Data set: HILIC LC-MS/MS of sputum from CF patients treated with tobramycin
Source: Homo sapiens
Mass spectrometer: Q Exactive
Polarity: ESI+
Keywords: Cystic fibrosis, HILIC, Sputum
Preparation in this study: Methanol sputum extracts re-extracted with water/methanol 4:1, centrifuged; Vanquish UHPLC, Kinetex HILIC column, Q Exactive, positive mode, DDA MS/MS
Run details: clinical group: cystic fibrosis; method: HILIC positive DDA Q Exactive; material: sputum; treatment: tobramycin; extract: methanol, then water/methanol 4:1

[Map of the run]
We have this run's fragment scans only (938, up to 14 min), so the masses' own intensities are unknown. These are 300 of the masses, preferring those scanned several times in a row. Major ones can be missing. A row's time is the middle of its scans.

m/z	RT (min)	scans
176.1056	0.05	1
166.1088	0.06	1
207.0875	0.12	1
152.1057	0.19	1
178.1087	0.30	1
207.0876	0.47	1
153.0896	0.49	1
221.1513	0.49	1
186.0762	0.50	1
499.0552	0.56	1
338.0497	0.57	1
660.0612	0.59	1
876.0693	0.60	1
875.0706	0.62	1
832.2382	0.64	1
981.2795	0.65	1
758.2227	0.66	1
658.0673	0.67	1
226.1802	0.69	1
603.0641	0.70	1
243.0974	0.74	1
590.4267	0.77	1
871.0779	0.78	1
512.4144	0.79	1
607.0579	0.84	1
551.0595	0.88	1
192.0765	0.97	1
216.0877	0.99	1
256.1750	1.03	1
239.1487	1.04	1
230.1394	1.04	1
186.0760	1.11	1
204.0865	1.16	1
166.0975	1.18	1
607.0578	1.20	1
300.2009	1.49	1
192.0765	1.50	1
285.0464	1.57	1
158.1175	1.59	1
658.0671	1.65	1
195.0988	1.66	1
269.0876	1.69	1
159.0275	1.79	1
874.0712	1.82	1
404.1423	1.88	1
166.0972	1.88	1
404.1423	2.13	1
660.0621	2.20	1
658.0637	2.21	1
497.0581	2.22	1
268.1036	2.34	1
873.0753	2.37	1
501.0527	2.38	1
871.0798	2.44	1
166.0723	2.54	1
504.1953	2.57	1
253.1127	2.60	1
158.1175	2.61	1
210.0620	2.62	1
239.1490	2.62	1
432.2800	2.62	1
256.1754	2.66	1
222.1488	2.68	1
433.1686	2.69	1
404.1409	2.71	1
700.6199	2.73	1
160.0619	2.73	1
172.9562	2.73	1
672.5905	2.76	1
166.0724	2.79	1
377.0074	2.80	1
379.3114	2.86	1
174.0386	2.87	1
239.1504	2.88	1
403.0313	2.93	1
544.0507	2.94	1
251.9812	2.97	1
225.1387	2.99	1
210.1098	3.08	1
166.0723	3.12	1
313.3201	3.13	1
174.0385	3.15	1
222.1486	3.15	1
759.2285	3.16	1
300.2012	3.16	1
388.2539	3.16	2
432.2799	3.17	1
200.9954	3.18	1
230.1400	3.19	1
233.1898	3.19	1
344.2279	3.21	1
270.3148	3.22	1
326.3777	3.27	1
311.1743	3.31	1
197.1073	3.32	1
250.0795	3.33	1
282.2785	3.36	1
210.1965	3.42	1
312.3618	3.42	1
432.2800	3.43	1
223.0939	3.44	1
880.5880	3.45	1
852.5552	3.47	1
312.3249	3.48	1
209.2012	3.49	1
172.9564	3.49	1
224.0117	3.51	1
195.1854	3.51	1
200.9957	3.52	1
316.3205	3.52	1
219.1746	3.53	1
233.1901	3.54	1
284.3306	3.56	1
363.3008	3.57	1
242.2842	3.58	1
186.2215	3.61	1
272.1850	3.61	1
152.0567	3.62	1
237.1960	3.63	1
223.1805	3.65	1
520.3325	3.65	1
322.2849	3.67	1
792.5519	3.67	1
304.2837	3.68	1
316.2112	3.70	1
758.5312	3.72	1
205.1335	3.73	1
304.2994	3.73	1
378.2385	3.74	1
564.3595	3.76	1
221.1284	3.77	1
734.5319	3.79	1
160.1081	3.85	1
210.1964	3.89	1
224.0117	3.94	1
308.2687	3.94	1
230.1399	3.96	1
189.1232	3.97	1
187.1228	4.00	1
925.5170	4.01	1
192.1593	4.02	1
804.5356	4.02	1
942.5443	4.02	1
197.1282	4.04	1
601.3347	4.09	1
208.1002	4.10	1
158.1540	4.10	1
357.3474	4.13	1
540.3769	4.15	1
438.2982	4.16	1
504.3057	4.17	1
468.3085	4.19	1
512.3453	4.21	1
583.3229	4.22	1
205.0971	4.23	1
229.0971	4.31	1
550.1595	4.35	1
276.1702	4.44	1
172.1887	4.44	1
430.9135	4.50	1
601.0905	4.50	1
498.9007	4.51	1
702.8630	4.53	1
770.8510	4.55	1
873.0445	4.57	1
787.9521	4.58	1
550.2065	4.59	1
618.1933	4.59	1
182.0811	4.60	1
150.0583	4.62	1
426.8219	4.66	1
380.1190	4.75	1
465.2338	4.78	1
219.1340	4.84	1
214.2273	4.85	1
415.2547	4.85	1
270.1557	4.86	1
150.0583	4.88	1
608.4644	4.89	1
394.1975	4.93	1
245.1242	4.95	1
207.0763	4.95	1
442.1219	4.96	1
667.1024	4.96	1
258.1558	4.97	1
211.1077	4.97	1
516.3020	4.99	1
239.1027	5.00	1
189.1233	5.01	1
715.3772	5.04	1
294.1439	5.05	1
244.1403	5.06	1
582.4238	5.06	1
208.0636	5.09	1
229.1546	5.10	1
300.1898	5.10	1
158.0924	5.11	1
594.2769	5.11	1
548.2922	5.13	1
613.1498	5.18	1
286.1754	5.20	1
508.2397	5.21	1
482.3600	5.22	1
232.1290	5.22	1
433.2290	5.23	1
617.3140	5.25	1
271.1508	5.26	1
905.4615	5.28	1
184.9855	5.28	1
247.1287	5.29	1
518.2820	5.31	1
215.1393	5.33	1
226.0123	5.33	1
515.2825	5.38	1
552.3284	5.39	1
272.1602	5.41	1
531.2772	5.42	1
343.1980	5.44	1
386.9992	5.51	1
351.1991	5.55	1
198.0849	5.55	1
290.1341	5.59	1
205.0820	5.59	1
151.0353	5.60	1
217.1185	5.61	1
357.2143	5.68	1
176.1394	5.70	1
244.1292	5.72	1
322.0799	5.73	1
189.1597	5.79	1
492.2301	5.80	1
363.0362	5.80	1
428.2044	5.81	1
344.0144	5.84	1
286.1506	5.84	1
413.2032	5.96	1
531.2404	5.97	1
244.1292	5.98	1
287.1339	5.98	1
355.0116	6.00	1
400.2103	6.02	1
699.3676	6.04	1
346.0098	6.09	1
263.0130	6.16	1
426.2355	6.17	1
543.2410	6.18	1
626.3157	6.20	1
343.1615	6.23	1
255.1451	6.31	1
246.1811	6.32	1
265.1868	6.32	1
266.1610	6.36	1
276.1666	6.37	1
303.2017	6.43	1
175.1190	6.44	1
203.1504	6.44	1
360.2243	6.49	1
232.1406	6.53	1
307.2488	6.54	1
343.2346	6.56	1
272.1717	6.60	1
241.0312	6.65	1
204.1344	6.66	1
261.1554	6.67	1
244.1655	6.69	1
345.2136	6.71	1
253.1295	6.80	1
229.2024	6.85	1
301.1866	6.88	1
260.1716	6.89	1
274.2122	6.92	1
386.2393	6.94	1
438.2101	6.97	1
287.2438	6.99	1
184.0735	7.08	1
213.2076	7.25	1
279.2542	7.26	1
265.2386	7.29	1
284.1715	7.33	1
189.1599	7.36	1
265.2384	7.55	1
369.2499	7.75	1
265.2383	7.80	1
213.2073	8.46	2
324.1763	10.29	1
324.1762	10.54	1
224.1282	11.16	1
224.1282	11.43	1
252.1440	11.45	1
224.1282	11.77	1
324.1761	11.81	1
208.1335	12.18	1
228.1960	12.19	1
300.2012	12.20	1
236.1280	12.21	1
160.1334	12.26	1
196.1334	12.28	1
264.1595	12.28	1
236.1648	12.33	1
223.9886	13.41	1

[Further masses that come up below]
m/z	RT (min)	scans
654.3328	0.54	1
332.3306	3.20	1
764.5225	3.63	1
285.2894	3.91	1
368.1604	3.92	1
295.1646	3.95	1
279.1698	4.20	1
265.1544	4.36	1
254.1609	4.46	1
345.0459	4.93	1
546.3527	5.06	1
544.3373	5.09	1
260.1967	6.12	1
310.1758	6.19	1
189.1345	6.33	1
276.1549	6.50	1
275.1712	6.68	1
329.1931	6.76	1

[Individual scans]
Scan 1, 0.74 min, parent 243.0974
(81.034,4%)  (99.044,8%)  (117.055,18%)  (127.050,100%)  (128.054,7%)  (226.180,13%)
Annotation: C10H14N2O5, seen as [M+H]+. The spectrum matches Thymidine, Cc1cn(C2CC(O)C(CO)O2)c(=O)[nH]c1=O (MSI level 2). Class: Nucleosides, nucleotides, and analogues > Pyrimidine nucleosides.
Peak formulas, by exact mass:
- 81.034: C5H5O+
- 99.044: C5H7O2+
- 117.055: C5H9O3+ (*C1CC(O)C(CO)O1)
- 127.050: C5H7N2O2+ (*n1cc(C)c(=O)[nH]c1=O)

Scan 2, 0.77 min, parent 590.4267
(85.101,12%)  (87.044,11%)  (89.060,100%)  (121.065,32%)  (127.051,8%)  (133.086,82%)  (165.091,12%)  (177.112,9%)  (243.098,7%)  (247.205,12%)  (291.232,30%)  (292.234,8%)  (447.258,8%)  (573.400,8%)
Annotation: Tentatively CCCCCCCCCc1ccc(OCCOCCOCCOCCOCCOCCOCCOCCO)cc1 or a related isomer (C31H56O9, [M+NH4]+). Class: Phenol ethers.
Possible structures for C31H56O9 [M+NH4]+ (probability):
- CCCCCCCCCc1ccc(OCCOCCOCCOCCOCCOCCOCCOCCO)cc1 (30%)
- CCCCCCC(C)(C)c1ccc(OCCOCCOCCOCCOCCOCCOCCOCCO)cc1 (20%)
- not listed (50%)
Peak formulas, by exact mass:
- 85.101: C6H13+
- 87.044: C4H7O2+
- 121.065: C8H9O+
- 165.091: C10H13O2+
- 247.205: C17H27O+
- 291.232: C19H31O2+
- 447.258: C22H39O9+
- 573.400: C31H57O9+ loss of NH3

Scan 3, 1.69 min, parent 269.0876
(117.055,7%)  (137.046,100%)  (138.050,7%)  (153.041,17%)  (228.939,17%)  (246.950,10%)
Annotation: [M+H]+ of C10H12N4O5, probably Inosine, O=c1nc[nH]c2c1ncn2C1OC(CO)C(O)C1O. Class: Purine nucleosides.
Possible structures for C10H12N4O5 [M+H]+ (probability):
- Inosine, O=c1nc[nH]c2c1ncn2C1OC(CO)C(O)C1O (85%)
- not listed (15%)
Peak formulas, by exact mass:
- 117.055: C5H9O3+
- 137.046: C5H5N4O+ (*n1cnc2c(=O)nc[nH]c21)
- 153.041: C5H5N4O2+

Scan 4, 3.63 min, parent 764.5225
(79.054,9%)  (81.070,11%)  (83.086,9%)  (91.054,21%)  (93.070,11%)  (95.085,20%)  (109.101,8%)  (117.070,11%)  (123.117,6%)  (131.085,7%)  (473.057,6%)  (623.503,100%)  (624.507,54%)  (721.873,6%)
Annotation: phosphatidylethanolamine; PE 38:6; C43H74NO8P; [M+H]+.
Peak formulas, by exact mass:
- 79.054: C6H7+
- 81.070: C6H9+
- 83.086: C6H11+
- 91.054: C7H7+
- 93.070: C7H9+
- 95.085: C7H11+
- 109.101: C8H13+
- 117.070: C9H9+
- 123.117: C9H15+
- 131.085: C10H11+
- 623.503: C41H67O4+

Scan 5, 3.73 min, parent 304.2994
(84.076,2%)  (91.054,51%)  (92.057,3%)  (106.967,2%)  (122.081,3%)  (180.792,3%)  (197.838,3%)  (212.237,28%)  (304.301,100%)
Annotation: [M]+ of C21H38N: Benzododecinium, CCCCCCCCCCCC[N+](C)(C)Cc1ccccc1, or an isomer much like it. Class: Benzene and substituted derivatives.
Peak formulas, by exact mass:
- 91.054: C7H7+
- 212.237: C14H30N+ loss of C7H8
- 304.301: C21H38N+ (precursor)

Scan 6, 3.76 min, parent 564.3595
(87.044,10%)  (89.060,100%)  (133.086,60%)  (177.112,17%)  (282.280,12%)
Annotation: [M+NH4]+ of C24H50O13. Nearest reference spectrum dodecaethylene glycol, OCCOCCOCCOCCOCCOCCOCCOCCOCCOCCOCCOCCO; the fit is partial, so an isomer is as likely. Belongs to Organic oxygen compounds / Organooxygen compounds.
Peak formulas, by exact mass:
- 87.044: C4H7O2+
- 89.060: C4H9O2+
- 133.086: C6H13O3+
- 177.112: C8H17O4+

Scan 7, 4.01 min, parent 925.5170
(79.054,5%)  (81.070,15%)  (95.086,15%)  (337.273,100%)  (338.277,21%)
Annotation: Tentatively CCCCCC=CCC=CCCCCCCCC(=O)OCC(O)COP(=O)(O)OCC(O)COP(=O)(O)OCC(O)COC(=O)CCCCCCCC=CCC=CCCCCC or a related isomer (C45H82O15P2, [M+H]+).
Peak formulas, by exact mass:
- 79.054: C6H7+
- 81.070: C6H9+
- 95.086: C7H11+
- 337.273: C21H37O3+

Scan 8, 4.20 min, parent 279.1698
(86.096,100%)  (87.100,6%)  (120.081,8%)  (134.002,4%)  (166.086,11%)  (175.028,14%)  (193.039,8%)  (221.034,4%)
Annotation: Tentatively H-Leu-Phe-OH, CC(C)CC(N)C(=O)NC(Cc1ccccc1)C(=O)O or a related isomer (C15H22N2O3, [M+H]+). Class: Carboxylic acids and derivatives.
Peak formulas, by exact mass:
- 86.096: C5H12N+
- 120.081: C8H10N+
- 166.086: C9H12NO2+

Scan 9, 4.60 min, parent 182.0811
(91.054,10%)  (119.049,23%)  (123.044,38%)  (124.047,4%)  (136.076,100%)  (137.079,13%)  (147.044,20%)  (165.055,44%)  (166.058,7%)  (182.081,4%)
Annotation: [M+H]+ of Tyrosine (C9H11NO3); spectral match. NC(Cc1ccc(O)cc1)C(=O)O. (Organic acids and derivatives > Carboxylic acids and derivatives).
Peak formulas, by exact mass:
- 91.054: C7H7+ loss of C2H5NO3
- 119.049: C8H7O+ loss of CH5NO2
- 123.044: C7H7O2+ loss of C2H5NO
- 136.076: C8H10NO+ loss of CH2O2
- 147.044: C9H7O2+ loss of H2O + NH3
- 165.055: C9H9O3+ loss of NH3
- 182.081: C9H12NO3+ (precursor)

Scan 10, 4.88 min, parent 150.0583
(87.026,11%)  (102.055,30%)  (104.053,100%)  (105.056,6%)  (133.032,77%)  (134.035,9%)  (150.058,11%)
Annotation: Best structure, with high confidence: Methionine, CSCCC(N)C(=O)O (C5H11NO2S, [M+H]+). Class: Carboxylic acids and derivatives.
Possible structures for C5H11NO2S [M+H]+ (probability):
- Methionine, CSCCC(N)C(=O)O (91%)
- not listed (9%)
Peak formulas, by exact mass:
- 87.026: C4H7S+ loss of CH5NO2
- 102.055: C4H8NO2+ loss of CH4S
- 104.053: C4H10NS+ loss of CH2O2
- 133.032: C5H9O2S+ loss of NH3
- 150.058: C5H12NO2S+ (precursor)

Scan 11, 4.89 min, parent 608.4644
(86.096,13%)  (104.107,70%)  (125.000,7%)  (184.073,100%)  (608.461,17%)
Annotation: Level 3: LPC 24:0 | C32H66NO7P | [M+H]+.
Peak formulas, by exact mass:
- 86.096: C5H12N+
- 104.107: C5H14NO+
- 125.000: C2H6O4P+
- 184.073: C5H15NO4P+
- 608.461: C32H67NO7P+ (precursor)

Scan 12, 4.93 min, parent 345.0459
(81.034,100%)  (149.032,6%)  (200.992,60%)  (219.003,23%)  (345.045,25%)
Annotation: [M+Na]+ of Thymidine 5'-monophosphate (C10H15N2O8P); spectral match. Cc1cn(C2CC(O)C(COP(=O)(O)O)O2)c(=O)[nH]c1=O. Belongs to Nucleosides, nucleotides, and analogues / Pyrimidine nucleotides.
Peak formulas, by exact mass:
- 81.034: C5H5O+
- 149.032: C5H6N2NaO2+
- 200.992: C5H7NaO5P+
- 345.045: C10H15N2NaO8P+ (precursor)

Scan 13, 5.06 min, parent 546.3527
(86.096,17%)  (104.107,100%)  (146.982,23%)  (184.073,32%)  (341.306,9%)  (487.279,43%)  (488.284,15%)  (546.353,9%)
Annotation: C26H54NO7P, seen as [M+Na]+: LPC 18:0. Compound class: lysophosphatidylcholine.
Peak formulas, by exact mass:
- 86.096: C5H12N+
- 104.107: C5H14NO+
- 146.982: C2H5NaO4P+
- 341.306: C21H41O3+
- 487.279: C23H45NaO7P+ loss of C3H9N
- 546.353: C26H54NNaO7P+ (precursor)

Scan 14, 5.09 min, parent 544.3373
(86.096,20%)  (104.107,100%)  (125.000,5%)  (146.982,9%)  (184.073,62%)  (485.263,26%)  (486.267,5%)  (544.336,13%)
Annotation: A weak lead: LPC 20:4, C28H50NO7P, [M+H]+.
Peak formulas, by exact mass:
- 86.096: C5H12N+
- 104.107: C5H14NO+
- 125.000: C2H6O4P+
- 184.073: C5H15NO4P+
- 544.336: C28H51NO7P+ (precursor)

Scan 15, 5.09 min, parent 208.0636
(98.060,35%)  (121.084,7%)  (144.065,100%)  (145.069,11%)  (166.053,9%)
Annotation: [M+H]+ of C7H13NO4S; best candidate, uncertain: N-Acetylmethionine sulfoxide, CC(=O)NC(CCS(C)=O)C(=O)O. Class: Carboxylic acids and derivatives.
Possible structures for C7H13NO4S [M+H]+ (probability):
- N-Acetylmethionine sulfoxide, CC(=O)NC(CCS(C)=O)C(=O)O (64%)
- not listed (36%)
Peak formulas, by exact mass:
- 98.060: C5H8NO+
- 144.065: C6H10NO3+ loss of CH4OS
- 166.053: C5H12NO3S+ loss of C2H2O

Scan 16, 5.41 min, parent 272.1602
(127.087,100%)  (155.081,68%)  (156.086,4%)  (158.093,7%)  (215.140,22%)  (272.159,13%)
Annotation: [M+H]+ of C12H21N3O4; probably Gly-Pro-Val, CC(C)C(NC(=O)C1CCCN1C(=O)CN)C(=O)O or a near isomer. Class: Polypeptides.
Peak formulas, by exact mass:
- 127.087: C6H11N2O+
- 155.081: C7H11N2O2+
- 158.093: C6H12N3O2+
- 272.159: C12H22N3O4+ (precursor)

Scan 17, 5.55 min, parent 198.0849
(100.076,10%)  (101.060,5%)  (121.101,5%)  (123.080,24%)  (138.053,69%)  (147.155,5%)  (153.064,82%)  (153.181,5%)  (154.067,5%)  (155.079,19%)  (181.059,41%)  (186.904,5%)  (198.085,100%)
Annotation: Citrulline, C6H13N3O3, [M+Na]+, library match (level 2). SMILES NC(=O)NCCCC(N)C(=O)O. Class: Carboxylic acids and derivatives.
Peak formulas, by exact mass:
- 100.076: C5H10NO+ loss of CH3N2NaO2
- 138.053: C5H9NNaO2+ loss of CH4N2O
- 153.064: C5H10N2NaO2+ loss of CH3NO
- 155.079: C5H12N2NaO2+ loss of HNCO
- 181.059: C6H10N2NaO3+ loss of NH3
- 198.085: C6H13N3NaO3+ (precursor)

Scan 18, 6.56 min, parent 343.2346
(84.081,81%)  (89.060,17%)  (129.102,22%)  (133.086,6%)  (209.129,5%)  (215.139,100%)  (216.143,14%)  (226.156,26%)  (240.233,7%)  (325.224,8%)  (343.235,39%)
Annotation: Tentatively Lys-Pro-Val, CC(C)C(NC(=O)C1CCCN1C(=O)C(N)CCCCN)C(=O)O or a related isomer (C16H30N4O4, [M+H]+).
Peak formulas, by exact mass:
- 84.081: C5H10N+
- 129.102: C6H13N2O+
- 209.129: C11H17N2O2+
- 215.139: C10H19N2O3+
- 226.156: C11H20N3O2+
- 240.233: C15H30NO+
- 325.224: C16H29N4O3+ loss of H2O
- 343.235: C16H31N4O4+ (precursor)

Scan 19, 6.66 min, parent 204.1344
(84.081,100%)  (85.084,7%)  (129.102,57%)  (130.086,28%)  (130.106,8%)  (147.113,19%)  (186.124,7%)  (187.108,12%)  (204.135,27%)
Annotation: Tentatively GK dipeptide, NCCCCC(NC(=O)CN)C(=O)O or a related isomer (C8H17N3O3, [M+H]+). Class: Carboxylic acids and derivatives.
Peak formulas, by exact mass:
- 84.081: C5H10N+
- 129.102: C6H13N2O+ loss of C2H5NO2
- 130.086: C6H12NO2+ loss of C2H6N2O
- 147.113: C6H15N2O2+ loss of C2H3NO
- 186.124: C8H16N3O2+ loss of H2O
- 187.108: C8H15N2O3+ loss of NH3
- 204.135: C8H18N3O3+ (precursor)

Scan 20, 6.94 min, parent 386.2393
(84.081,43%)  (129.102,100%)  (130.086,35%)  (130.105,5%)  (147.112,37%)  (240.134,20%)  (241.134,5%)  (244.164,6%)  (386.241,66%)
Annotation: Tentatively PyroGlu-Lys-Lys, NCCCCC(NC(=O)C(CCCCN)NC(=O)C1CCC(=O)N1)C(=O)O or a related isomer (C17H31N5O5, [M+H]+).
Peak formulas, by exact mass:
- 84.081: C5H10N+
- 129.102: C6H13N2O+
- 130.086: C6H12NO2+
- 147.112: C6H15N2O2+
- 240.134: C11H18N3O3+
- 241.134: C15H17N2O+
- 386.241: C17H32N5O5+ (precursor)

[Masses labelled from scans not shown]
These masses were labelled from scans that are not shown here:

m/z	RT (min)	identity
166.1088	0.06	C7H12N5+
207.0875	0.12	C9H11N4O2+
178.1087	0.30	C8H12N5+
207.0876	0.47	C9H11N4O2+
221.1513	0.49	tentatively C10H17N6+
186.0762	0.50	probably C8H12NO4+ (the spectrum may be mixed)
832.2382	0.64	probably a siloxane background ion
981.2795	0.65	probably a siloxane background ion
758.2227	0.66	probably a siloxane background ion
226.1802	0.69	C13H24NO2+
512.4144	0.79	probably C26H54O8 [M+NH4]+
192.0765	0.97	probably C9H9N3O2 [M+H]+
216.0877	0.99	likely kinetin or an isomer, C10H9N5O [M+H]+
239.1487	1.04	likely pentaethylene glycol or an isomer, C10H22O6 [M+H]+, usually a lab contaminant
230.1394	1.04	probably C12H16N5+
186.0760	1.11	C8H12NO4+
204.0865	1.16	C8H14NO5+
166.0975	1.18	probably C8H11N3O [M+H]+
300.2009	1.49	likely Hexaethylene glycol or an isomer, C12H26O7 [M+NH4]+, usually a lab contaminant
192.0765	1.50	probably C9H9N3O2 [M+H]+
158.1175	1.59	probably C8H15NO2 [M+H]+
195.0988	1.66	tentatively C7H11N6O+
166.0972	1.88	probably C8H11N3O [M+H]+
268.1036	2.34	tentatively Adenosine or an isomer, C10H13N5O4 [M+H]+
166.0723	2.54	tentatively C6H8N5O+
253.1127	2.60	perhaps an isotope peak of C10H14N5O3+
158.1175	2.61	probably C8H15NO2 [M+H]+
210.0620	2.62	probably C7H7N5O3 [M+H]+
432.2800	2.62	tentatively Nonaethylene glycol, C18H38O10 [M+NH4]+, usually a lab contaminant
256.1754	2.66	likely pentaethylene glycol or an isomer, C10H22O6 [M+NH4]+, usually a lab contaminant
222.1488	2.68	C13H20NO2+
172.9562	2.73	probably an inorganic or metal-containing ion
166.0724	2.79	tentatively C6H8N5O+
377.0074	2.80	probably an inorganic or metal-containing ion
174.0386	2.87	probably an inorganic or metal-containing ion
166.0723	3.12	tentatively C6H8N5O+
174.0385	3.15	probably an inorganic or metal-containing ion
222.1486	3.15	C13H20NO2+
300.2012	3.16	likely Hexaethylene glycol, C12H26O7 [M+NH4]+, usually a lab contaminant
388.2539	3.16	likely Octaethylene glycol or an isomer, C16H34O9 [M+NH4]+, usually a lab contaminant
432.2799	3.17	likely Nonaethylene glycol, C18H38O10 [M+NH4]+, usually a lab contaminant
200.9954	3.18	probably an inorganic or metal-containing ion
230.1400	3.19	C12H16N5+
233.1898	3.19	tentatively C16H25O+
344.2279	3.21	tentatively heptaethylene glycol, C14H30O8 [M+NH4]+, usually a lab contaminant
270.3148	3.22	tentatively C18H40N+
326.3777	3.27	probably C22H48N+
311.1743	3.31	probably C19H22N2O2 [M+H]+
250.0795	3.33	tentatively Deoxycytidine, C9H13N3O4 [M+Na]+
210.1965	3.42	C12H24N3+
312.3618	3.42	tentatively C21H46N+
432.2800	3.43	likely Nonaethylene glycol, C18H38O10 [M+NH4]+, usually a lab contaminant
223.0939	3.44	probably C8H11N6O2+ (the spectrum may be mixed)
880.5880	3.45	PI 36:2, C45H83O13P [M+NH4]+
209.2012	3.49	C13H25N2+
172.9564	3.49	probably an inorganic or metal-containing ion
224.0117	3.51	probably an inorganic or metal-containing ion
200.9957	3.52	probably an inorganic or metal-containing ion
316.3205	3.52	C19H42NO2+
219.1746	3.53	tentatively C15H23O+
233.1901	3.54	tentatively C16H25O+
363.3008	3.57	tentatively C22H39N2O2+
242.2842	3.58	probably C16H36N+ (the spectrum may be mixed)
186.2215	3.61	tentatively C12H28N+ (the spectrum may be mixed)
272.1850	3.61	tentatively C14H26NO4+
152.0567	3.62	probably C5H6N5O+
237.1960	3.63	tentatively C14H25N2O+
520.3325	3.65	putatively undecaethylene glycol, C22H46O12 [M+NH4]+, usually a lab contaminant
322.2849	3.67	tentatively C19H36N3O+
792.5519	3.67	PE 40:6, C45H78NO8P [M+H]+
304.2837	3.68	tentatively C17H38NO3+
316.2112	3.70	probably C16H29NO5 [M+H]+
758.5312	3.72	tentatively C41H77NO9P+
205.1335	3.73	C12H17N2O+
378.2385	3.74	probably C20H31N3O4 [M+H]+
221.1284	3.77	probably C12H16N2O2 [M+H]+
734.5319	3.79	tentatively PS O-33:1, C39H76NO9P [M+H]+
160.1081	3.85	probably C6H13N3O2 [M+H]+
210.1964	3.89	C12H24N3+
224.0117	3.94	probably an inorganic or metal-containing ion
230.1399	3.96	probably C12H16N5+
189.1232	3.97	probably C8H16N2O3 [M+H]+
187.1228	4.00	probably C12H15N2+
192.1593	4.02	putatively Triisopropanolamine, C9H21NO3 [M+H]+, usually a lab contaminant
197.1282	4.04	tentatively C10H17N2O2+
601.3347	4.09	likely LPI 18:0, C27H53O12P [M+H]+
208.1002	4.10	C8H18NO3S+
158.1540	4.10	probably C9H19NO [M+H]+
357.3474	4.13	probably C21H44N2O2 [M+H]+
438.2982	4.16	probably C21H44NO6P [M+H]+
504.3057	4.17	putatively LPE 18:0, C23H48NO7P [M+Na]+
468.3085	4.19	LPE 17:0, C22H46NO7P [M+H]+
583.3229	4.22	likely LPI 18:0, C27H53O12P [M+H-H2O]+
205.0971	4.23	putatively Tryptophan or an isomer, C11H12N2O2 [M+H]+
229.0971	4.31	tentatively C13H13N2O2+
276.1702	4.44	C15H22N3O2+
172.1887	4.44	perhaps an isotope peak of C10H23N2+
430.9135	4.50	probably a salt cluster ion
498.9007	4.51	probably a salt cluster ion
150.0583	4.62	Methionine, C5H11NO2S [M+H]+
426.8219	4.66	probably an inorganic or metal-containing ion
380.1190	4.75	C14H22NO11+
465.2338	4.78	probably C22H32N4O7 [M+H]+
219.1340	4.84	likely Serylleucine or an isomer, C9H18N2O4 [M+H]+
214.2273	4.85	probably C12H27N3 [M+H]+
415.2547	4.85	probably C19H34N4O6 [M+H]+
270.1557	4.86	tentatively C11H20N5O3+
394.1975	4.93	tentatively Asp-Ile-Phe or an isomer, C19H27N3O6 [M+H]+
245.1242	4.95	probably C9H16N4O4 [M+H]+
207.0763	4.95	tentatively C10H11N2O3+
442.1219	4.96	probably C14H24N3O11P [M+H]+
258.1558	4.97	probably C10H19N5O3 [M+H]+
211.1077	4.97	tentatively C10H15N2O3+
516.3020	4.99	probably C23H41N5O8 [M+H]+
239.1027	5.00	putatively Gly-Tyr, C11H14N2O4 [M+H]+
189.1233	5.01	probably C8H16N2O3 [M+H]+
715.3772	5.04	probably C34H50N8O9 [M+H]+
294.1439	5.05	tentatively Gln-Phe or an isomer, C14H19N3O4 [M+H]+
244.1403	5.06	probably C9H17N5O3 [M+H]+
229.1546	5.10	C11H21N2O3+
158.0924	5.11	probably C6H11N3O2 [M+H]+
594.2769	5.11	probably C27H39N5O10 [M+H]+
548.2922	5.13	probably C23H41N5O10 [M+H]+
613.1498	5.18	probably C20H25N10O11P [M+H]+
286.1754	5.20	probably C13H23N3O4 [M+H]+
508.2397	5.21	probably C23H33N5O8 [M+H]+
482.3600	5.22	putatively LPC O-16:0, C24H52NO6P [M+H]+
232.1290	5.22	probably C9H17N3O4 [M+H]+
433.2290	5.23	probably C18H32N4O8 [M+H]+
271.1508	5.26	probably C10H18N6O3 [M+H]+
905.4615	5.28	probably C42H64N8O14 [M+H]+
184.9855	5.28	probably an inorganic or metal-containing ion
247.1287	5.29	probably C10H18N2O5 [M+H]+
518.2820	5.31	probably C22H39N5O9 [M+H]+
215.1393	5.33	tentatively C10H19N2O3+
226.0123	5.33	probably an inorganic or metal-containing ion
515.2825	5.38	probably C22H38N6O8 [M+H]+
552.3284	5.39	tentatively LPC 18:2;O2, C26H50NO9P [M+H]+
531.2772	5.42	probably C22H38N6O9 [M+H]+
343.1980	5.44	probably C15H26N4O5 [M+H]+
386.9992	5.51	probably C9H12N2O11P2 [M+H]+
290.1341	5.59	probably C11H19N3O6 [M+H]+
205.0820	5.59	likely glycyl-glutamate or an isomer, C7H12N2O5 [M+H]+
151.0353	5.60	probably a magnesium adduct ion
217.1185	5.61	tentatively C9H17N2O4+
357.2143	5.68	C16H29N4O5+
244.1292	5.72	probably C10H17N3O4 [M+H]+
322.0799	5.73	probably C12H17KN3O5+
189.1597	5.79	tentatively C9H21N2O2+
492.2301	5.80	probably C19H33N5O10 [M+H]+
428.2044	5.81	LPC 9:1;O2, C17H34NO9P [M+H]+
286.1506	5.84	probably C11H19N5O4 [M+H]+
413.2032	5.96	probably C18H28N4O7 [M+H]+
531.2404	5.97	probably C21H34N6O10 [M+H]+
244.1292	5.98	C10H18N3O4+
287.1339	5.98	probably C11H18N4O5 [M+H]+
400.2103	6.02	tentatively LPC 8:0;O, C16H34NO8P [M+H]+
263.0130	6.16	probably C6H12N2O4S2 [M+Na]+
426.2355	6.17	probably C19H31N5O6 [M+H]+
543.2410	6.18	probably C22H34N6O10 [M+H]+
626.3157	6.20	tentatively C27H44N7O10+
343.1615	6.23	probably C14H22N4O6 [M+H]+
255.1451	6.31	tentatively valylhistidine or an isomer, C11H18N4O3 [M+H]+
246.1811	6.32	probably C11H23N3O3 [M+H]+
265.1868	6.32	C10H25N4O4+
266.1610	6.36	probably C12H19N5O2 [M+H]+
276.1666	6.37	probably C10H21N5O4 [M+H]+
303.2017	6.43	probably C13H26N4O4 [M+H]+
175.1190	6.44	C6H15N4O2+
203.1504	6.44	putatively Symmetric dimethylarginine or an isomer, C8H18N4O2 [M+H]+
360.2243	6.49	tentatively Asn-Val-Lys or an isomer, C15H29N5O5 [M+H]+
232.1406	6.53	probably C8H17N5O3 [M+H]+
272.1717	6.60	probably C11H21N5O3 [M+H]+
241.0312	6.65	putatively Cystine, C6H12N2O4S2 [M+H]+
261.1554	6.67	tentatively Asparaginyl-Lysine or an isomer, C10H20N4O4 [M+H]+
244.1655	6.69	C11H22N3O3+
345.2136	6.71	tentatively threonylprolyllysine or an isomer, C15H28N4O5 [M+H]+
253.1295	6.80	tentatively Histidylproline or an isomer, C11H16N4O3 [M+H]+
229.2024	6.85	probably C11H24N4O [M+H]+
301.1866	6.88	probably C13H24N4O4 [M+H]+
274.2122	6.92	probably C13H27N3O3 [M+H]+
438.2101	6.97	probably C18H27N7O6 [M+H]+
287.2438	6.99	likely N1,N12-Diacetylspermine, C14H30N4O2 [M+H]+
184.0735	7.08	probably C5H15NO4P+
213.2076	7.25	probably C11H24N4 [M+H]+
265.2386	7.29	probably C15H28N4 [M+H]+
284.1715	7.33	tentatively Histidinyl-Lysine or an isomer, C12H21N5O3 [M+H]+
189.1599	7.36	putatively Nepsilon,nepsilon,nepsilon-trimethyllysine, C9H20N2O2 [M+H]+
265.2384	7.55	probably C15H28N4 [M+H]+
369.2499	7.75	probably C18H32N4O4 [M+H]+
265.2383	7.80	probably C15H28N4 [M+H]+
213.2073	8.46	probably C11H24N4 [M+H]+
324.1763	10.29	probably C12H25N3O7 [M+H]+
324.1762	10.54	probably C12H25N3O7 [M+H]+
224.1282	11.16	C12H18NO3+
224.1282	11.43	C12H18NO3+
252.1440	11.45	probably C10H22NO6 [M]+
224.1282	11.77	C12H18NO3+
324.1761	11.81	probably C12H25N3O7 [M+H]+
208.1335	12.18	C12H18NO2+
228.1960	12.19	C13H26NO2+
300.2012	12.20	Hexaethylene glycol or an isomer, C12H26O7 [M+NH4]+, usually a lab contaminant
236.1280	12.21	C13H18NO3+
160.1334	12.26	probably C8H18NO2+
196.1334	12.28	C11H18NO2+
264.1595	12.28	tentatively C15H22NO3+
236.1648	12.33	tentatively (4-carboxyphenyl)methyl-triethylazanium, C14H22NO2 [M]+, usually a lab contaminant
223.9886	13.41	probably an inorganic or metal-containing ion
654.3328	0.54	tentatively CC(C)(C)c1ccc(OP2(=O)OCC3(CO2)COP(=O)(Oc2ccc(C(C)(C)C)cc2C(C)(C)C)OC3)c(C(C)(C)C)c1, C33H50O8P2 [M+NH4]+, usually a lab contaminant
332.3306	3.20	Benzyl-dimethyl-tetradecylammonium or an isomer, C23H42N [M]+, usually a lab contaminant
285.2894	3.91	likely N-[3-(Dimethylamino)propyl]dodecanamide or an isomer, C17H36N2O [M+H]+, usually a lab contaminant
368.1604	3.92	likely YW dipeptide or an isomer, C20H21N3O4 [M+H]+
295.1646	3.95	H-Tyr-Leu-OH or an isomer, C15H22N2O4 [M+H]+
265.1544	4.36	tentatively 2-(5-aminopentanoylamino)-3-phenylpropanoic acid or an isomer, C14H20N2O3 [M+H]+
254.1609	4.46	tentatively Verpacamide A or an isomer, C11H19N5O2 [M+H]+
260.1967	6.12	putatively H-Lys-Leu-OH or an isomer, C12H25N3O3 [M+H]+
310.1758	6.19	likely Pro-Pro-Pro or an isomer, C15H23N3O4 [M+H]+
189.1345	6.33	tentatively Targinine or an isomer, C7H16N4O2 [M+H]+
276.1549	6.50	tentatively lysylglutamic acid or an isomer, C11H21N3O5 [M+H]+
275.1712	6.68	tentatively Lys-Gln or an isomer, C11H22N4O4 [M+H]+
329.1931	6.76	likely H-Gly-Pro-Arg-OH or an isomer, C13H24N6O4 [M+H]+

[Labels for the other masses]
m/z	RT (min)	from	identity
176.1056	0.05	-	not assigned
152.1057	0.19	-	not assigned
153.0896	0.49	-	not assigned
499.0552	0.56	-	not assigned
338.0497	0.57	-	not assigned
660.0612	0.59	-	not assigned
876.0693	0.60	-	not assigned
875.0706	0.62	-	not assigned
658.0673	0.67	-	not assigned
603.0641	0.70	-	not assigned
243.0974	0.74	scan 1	putatively Thymidine, C10H14N2O5 [M+H]+
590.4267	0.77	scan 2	tentatively CCCCCCCCCc1ccc(OCCOCCOCCOCCOCCOCCOCCOCCO)cc1 or an isomer, C31H56O9 [M+NH4]+, usually a lab contaminant
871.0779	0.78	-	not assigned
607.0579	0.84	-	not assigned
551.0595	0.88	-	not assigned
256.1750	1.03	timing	probably [M+NH4]+ of the molecule that gives 239.1487 (likely pentaethylene glycol or an isomer), usually a lab contaminant
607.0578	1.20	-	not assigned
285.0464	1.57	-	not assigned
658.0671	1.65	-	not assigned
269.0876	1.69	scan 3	likely Inosine, C10H12N4O5 [M+H]+
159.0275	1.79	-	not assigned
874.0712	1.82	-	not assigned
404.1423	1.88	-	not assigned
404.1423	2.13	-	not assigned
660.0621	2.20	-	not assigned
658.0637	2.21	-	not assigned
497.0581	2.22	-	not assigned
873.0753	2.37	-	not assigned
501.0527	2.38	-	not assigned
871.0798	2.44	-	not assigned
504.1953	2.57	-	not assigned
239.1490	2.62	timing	probably [M+H]+ of the molecule that gives 256.1754 (likely pentaethylene glycol or an isomer), usually a lab contaminant
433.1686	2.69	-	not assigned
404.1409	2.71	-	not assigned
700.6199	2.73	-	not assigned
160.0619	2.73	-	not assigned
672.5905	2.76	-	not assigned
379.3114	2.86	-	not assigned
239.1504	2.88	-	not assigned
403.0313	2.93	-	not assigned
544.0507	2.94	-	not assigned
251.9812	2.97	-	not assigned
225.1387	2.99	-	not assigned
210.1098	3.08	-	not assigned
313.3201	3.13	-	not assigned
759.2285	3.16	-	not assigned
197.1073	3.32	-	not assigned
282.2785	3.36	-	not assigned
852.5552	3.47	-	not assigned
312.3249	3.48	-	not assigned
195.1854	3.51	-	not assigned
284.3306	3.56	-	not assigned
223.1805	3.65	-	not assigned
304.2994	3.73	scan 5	Benzododecinium or an isomer, C21H38N [M]+, usually a lab contaminant
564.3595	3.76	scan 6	tentatively dodecaethylene glycol or an isomer, C24H50O13 [M+NH4]+, usually a lab contaminant
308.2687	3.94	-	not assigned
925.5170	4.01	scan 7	tentatively CCCCCC=CCC=CCCCCCCCC(=O)OCC(O)COP(=O)(O)OCC(O)COP(=O)(O)OCC(O)COC(=O)CCCCCCCC=CCC=CCCCCC or an isomer, C45H82O15P2 [M+H]+
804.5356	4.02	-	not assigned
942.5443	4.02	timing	probably [M+NH4]+ of the molecule that gives 925.5170 (C45H82O15P2)
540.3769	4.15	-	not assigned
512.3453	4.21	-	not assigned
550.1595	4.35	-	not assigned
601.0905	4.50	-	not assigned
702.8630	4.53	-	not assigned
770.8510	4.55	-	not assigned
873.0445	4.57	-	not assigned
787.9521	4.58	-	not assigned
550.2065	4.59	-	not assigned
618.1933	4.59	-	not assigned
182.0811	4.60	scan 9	putatively Tyrosine, C9H11NO3 [M+H]+
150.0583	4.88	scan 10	Methionine, C5H11NO2S [M+H]+
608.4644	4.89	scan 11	LPC 24:0, C32H66NO7P [M+H]+
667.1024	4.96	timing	probably [2M+Na]+ of the molecule that gives 345.0459 (putatively Thymidine 5'-monophosphate)
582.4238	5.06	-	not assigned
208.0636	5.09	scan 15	tentatively N-Acetylmethionine sulfoxide, C7H13NO4S [M+H]+
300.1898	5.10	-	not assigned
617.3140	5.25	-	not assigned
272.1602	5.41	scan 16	likely Gly-Pro-Val or an isomer, C12H21N3O4 [M+H]+
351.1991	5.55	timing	probably [2M+H]+ of the molecule that gives 198.0849 (putatively Citrulline)
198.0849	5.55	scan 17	putatively Citrulline, C6H13N3O3 [M+Na]+
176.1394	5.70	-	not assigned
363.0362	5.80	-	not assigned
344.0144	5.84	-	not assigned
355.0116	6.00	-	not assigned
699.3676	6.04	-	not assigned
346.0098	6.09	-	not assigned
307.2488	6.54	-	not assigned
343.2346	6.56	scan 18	tentatively Lys-Pro-Val or an isomer, C16H30N4O4 [M+H]+
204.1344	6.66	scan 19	tentatively GK dipeptide or an isomer, C8H17N3O3 [M+H]+
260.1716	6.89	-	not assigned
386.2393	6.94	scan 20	tentatively PyroGlu-Lys-Lys or an isomer, C17H31N5O5 [M+H]+
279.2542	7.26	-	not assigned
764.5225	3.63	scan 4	PE 38:6, C43H74NO8P [M+H]+
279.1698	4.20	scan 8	tentatively H-Leu-Phe-OH or an isomer, C15H22N2O3 [M+H]+
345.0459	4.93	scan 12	putatively Thymidine 5'-monophosphate, C10H15N2O8P [M+Na]+
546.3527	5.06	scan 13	putatively LPC 18:0, C26H54NO7P [M+Na]+
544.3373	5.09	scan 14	tentatively LPC 20:4, C28H50NO7P [M+H]+

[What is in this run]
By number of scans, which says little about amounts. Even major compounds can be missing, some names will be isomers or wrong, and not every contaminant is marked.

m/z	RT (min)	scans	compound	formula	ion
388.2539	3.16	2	likely Octaethylene glycol or an isomer, usually a lab contaminant	C16H34O9	[M+NH4]+
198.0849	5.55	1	putatively Citrulline	C6H13N3O3	[M+Na]+
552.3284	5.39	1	tentatively LPC 18:2;O2	C26H50NO9P	[M+H]+
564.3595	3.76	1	tentatively dodecaethylene glycol or an isomer, usually a lab contaminant	C24H50O13	[M+NH4]+
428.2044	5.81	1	LPC 9:1;O2	C17H34NO9P	[M+H]+
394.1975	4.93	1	tentatively Asp-Ile-Phe or an isomer	C19H27N3O6	[M+H]+
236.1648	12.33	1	tentatively (4-carboxyphenyl)methyl-triethylazanium, usually a lab contaminant	C14H22NO2	[M]+
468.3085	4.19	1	LPE 17:0	C22H46NO7P	[M+H]+
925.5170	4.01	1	tentatively CCCCCC=CCC=CCCCCCCCC(=O)OCC(O)COP(=O)(O)OCC(O)COP(=O)(O)OCC(O)COC(=O)CCCCCCCC=CCC=CCCCCC or an isomer	C45H82O15P2	[M+H]+
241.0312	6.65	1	putatively Cystine	C6H12N2O4S2	[M+H]+
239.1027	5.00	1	putatively Gly-Tyr	C11H14N2O4	[M+H]+
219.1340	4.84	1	likely Serylleucine or an isomer	C9H18N2O4	[M+H]+
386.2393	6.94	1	tentatively PyroGlu-Lys-Lys or an isomer	C17H31N5O5	[M+H]+
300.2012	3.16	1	likely Hexaethylene glycol, usually a lab contaminant	C12H26O7	[M+NH4]+
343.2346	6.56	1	tentatively Lys-Pro-Val or an isomer	C16H30N4O4	[M+H]+
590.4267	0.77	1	tentatively CCCCCCCCCc1ccc(OCCOCCOCCOCCOCCOCCOCCOCCO)cc1 or an isomer, usually a lab contaminant	C31H56O9	[M+NH4]+
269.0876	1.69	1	likely Inosine	C10H12N4O5	[M+H]+
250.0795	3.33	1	tentatively Deoxycytidine	C9H13N3O4	[M+Na]+
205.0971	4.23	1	putatively Tryptophan or an isomer	C11H12N2O2	[M+H]+
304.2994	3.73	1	Benzododecinium or an isomer, usually a lab contaminant	C21H38N	[M]+
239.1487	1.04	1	likely pentaethylene glycol or an isomer, usually a lab contaminant	C10H22O6	[M+H]+
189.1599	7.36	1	putatively Nepsilon,nepsilon,nepsilon-trimethyllysine	C9H20N2O2	[M+H]+
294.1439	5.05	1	tentatively Gln-Phe or an isomer	C14H19N3O4	[M+H]+
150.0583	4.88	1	Methionine	C5H11NO2S	[M+H]+
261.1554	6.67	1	tentatively Asparaginyl-Lysine or an isomer	C10H20N4O4	[M+H]+
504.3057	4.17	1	putatively LPE 18:0	C23H48NO7P	[M+Na]+
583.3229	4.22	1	likely LPI 18:0	C27H53O12P	[M+H-H2O]+
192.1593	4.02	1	putatively Triisopropanolamine, usually a lab contaminant	C9H21NO3	[M+H]+
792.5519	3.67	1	PE 40:6	C45H78NO8P	[M+H]+
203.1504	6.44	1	putatively Symmetric dimethylarginine or an isomer	C8H18N4O2	[M+H]+
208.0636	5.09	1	tentatively N-Acetylmethionine sulfoxide	C7H13NO4S	[M+H]+
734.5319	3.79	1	tentatively PS O-33:1	C39H76NO9P	[M+H]+
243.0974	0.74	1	putatively Thymidine	C10H14N2O5	[M+H]+
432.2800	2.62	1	tentatively Nonaethylene glycol, usually a lab contaminant	C18H38O10	[M+NH4]+
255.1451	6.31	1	tentatively valylhistidine or an isomer	C11H18N4O3	[M+H]+
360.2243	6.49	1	tentatively Asn-Val-Lys or an isomer	C15H29N5O5	[M+H]+
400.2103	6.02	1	tentatively LPC 8:0;O	C16H34NO8P	[M+H]+
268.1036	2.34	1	tentatively Adenosine or an isomer	C10H13N5O4	[M+H]+
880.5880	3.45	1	PI 36:2	C45H83O13P	[M+NH4]+
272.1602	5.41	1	likely Gly-Pro-Val or an isomer	C12H21N3O4	[M+H]+
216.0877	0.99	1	likely kinetin or an isomer	C10H9N5O	[M+H]+
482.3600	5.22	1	putatively LPC O-16:0	C24H52NO6P	[M+H]+
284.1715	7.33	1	tentatively Histidinyl-Lysine or an isomer	C12H21N5O3	[M+H]+
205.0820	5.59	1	likely glycyl-glutamate or an isomer	C7H12N2O5	[M+H]+
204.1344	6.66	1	tentatively GK dipeptide or an isomer	C8H17N3O3	[M+H]+
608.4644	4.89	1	LPC 24:0	C32H66NO7P	[M+H]+
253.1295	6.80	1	tentatively Histidylproline or an isomer	C11H16N4O3	[M+H]+
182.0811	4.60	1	putatively Tyrosine	C9H11NO3	[M+H]+
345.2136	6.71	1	tentatively threonylprolyllysine or an isomer	C15H28N4O5	[M+H]+
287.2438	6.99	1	likely N1,N12-Diacetylspermine	C14H30N4O2	[M+H]+
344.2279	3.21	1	tentatively heptaethylene glycol, usually a lab contaminant	C14H30O8	[M+NH4]+
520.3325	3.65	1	putatively undecaethylene glycol, usually a lab contaminant	C22H46O12	[M+NH4]+
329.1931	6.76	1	likely H-Gly-Pro-Arg-OH or an isomer	C13H24N6O4	[M+H]+
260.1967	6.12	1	putatively H-Lys-Leu-OH or an isomer	C12H25N3O3	[M+H]+
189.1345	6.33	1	tentatively Targinine or an isomer	C7H16N4O2	[M+H]+
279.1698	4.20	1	tentatively H-Leu-Phe-OH or an isomer	C15H22N2O3	[M+H]+
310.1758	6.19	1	likely Pro-Pro-Pro or an isomer	C15H23N3O4	[M+H]+
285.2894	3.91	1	likely N-[3-(Dimethylamino)propyl]dodecanamide or an isomer, usually a lab contaminant	C17H36N2O	[M+H]+
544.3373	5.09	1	tentatively LPC 20:4	C28H50NO7P	[M+H]+
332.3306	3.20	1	Benzyl-dimethyl-tetradecylammonium or an isomer, usually a lab contaminant	C23H42N	[M]+
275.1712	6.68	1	tentatively Lys-Gln or an isomer	C11H22N4O4	[M+H]+
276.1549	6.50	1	tentatively lysylglutamic acid or an isomer	C11H21N3O5	[M+H]+
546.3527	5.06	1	putatively LPC 18:0	C26H54NO7P	[M+Na]+
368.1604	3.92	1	likely YW dipeptide or an isomer	C20H21N3O4	[M+H]+
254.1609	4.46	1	tentatively Verpacamide A or an isomer	C11H19N5O2	[M+H]+
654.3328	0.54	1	tentatively CC(C)(C)c1ccc(OP2(=O)OCC3(CO2)COP(=O)(Oc2ccc(C(C)(C)C)cc2C(C)(C)C)OC3)c(C(C)(C)C)c1, usually a lab contaminant	C33H50O8P2	[M+NH4]+
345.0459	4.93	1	putatively Thymidine 5'-monophosphate	C10H15N2O8P	[M+Na]+
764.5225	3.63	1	PE 38:6	C43H74NO8P	[M+H]+
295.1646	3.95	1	H-Tyr-Leu-OH or an isomer	C15H22N2O4	[M+H]+
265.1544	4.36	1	tentatively 2-(5-aminopentanoylamino)-3-phenylpropanoic acid or an isomer	C14H20N2O3	[M+H]+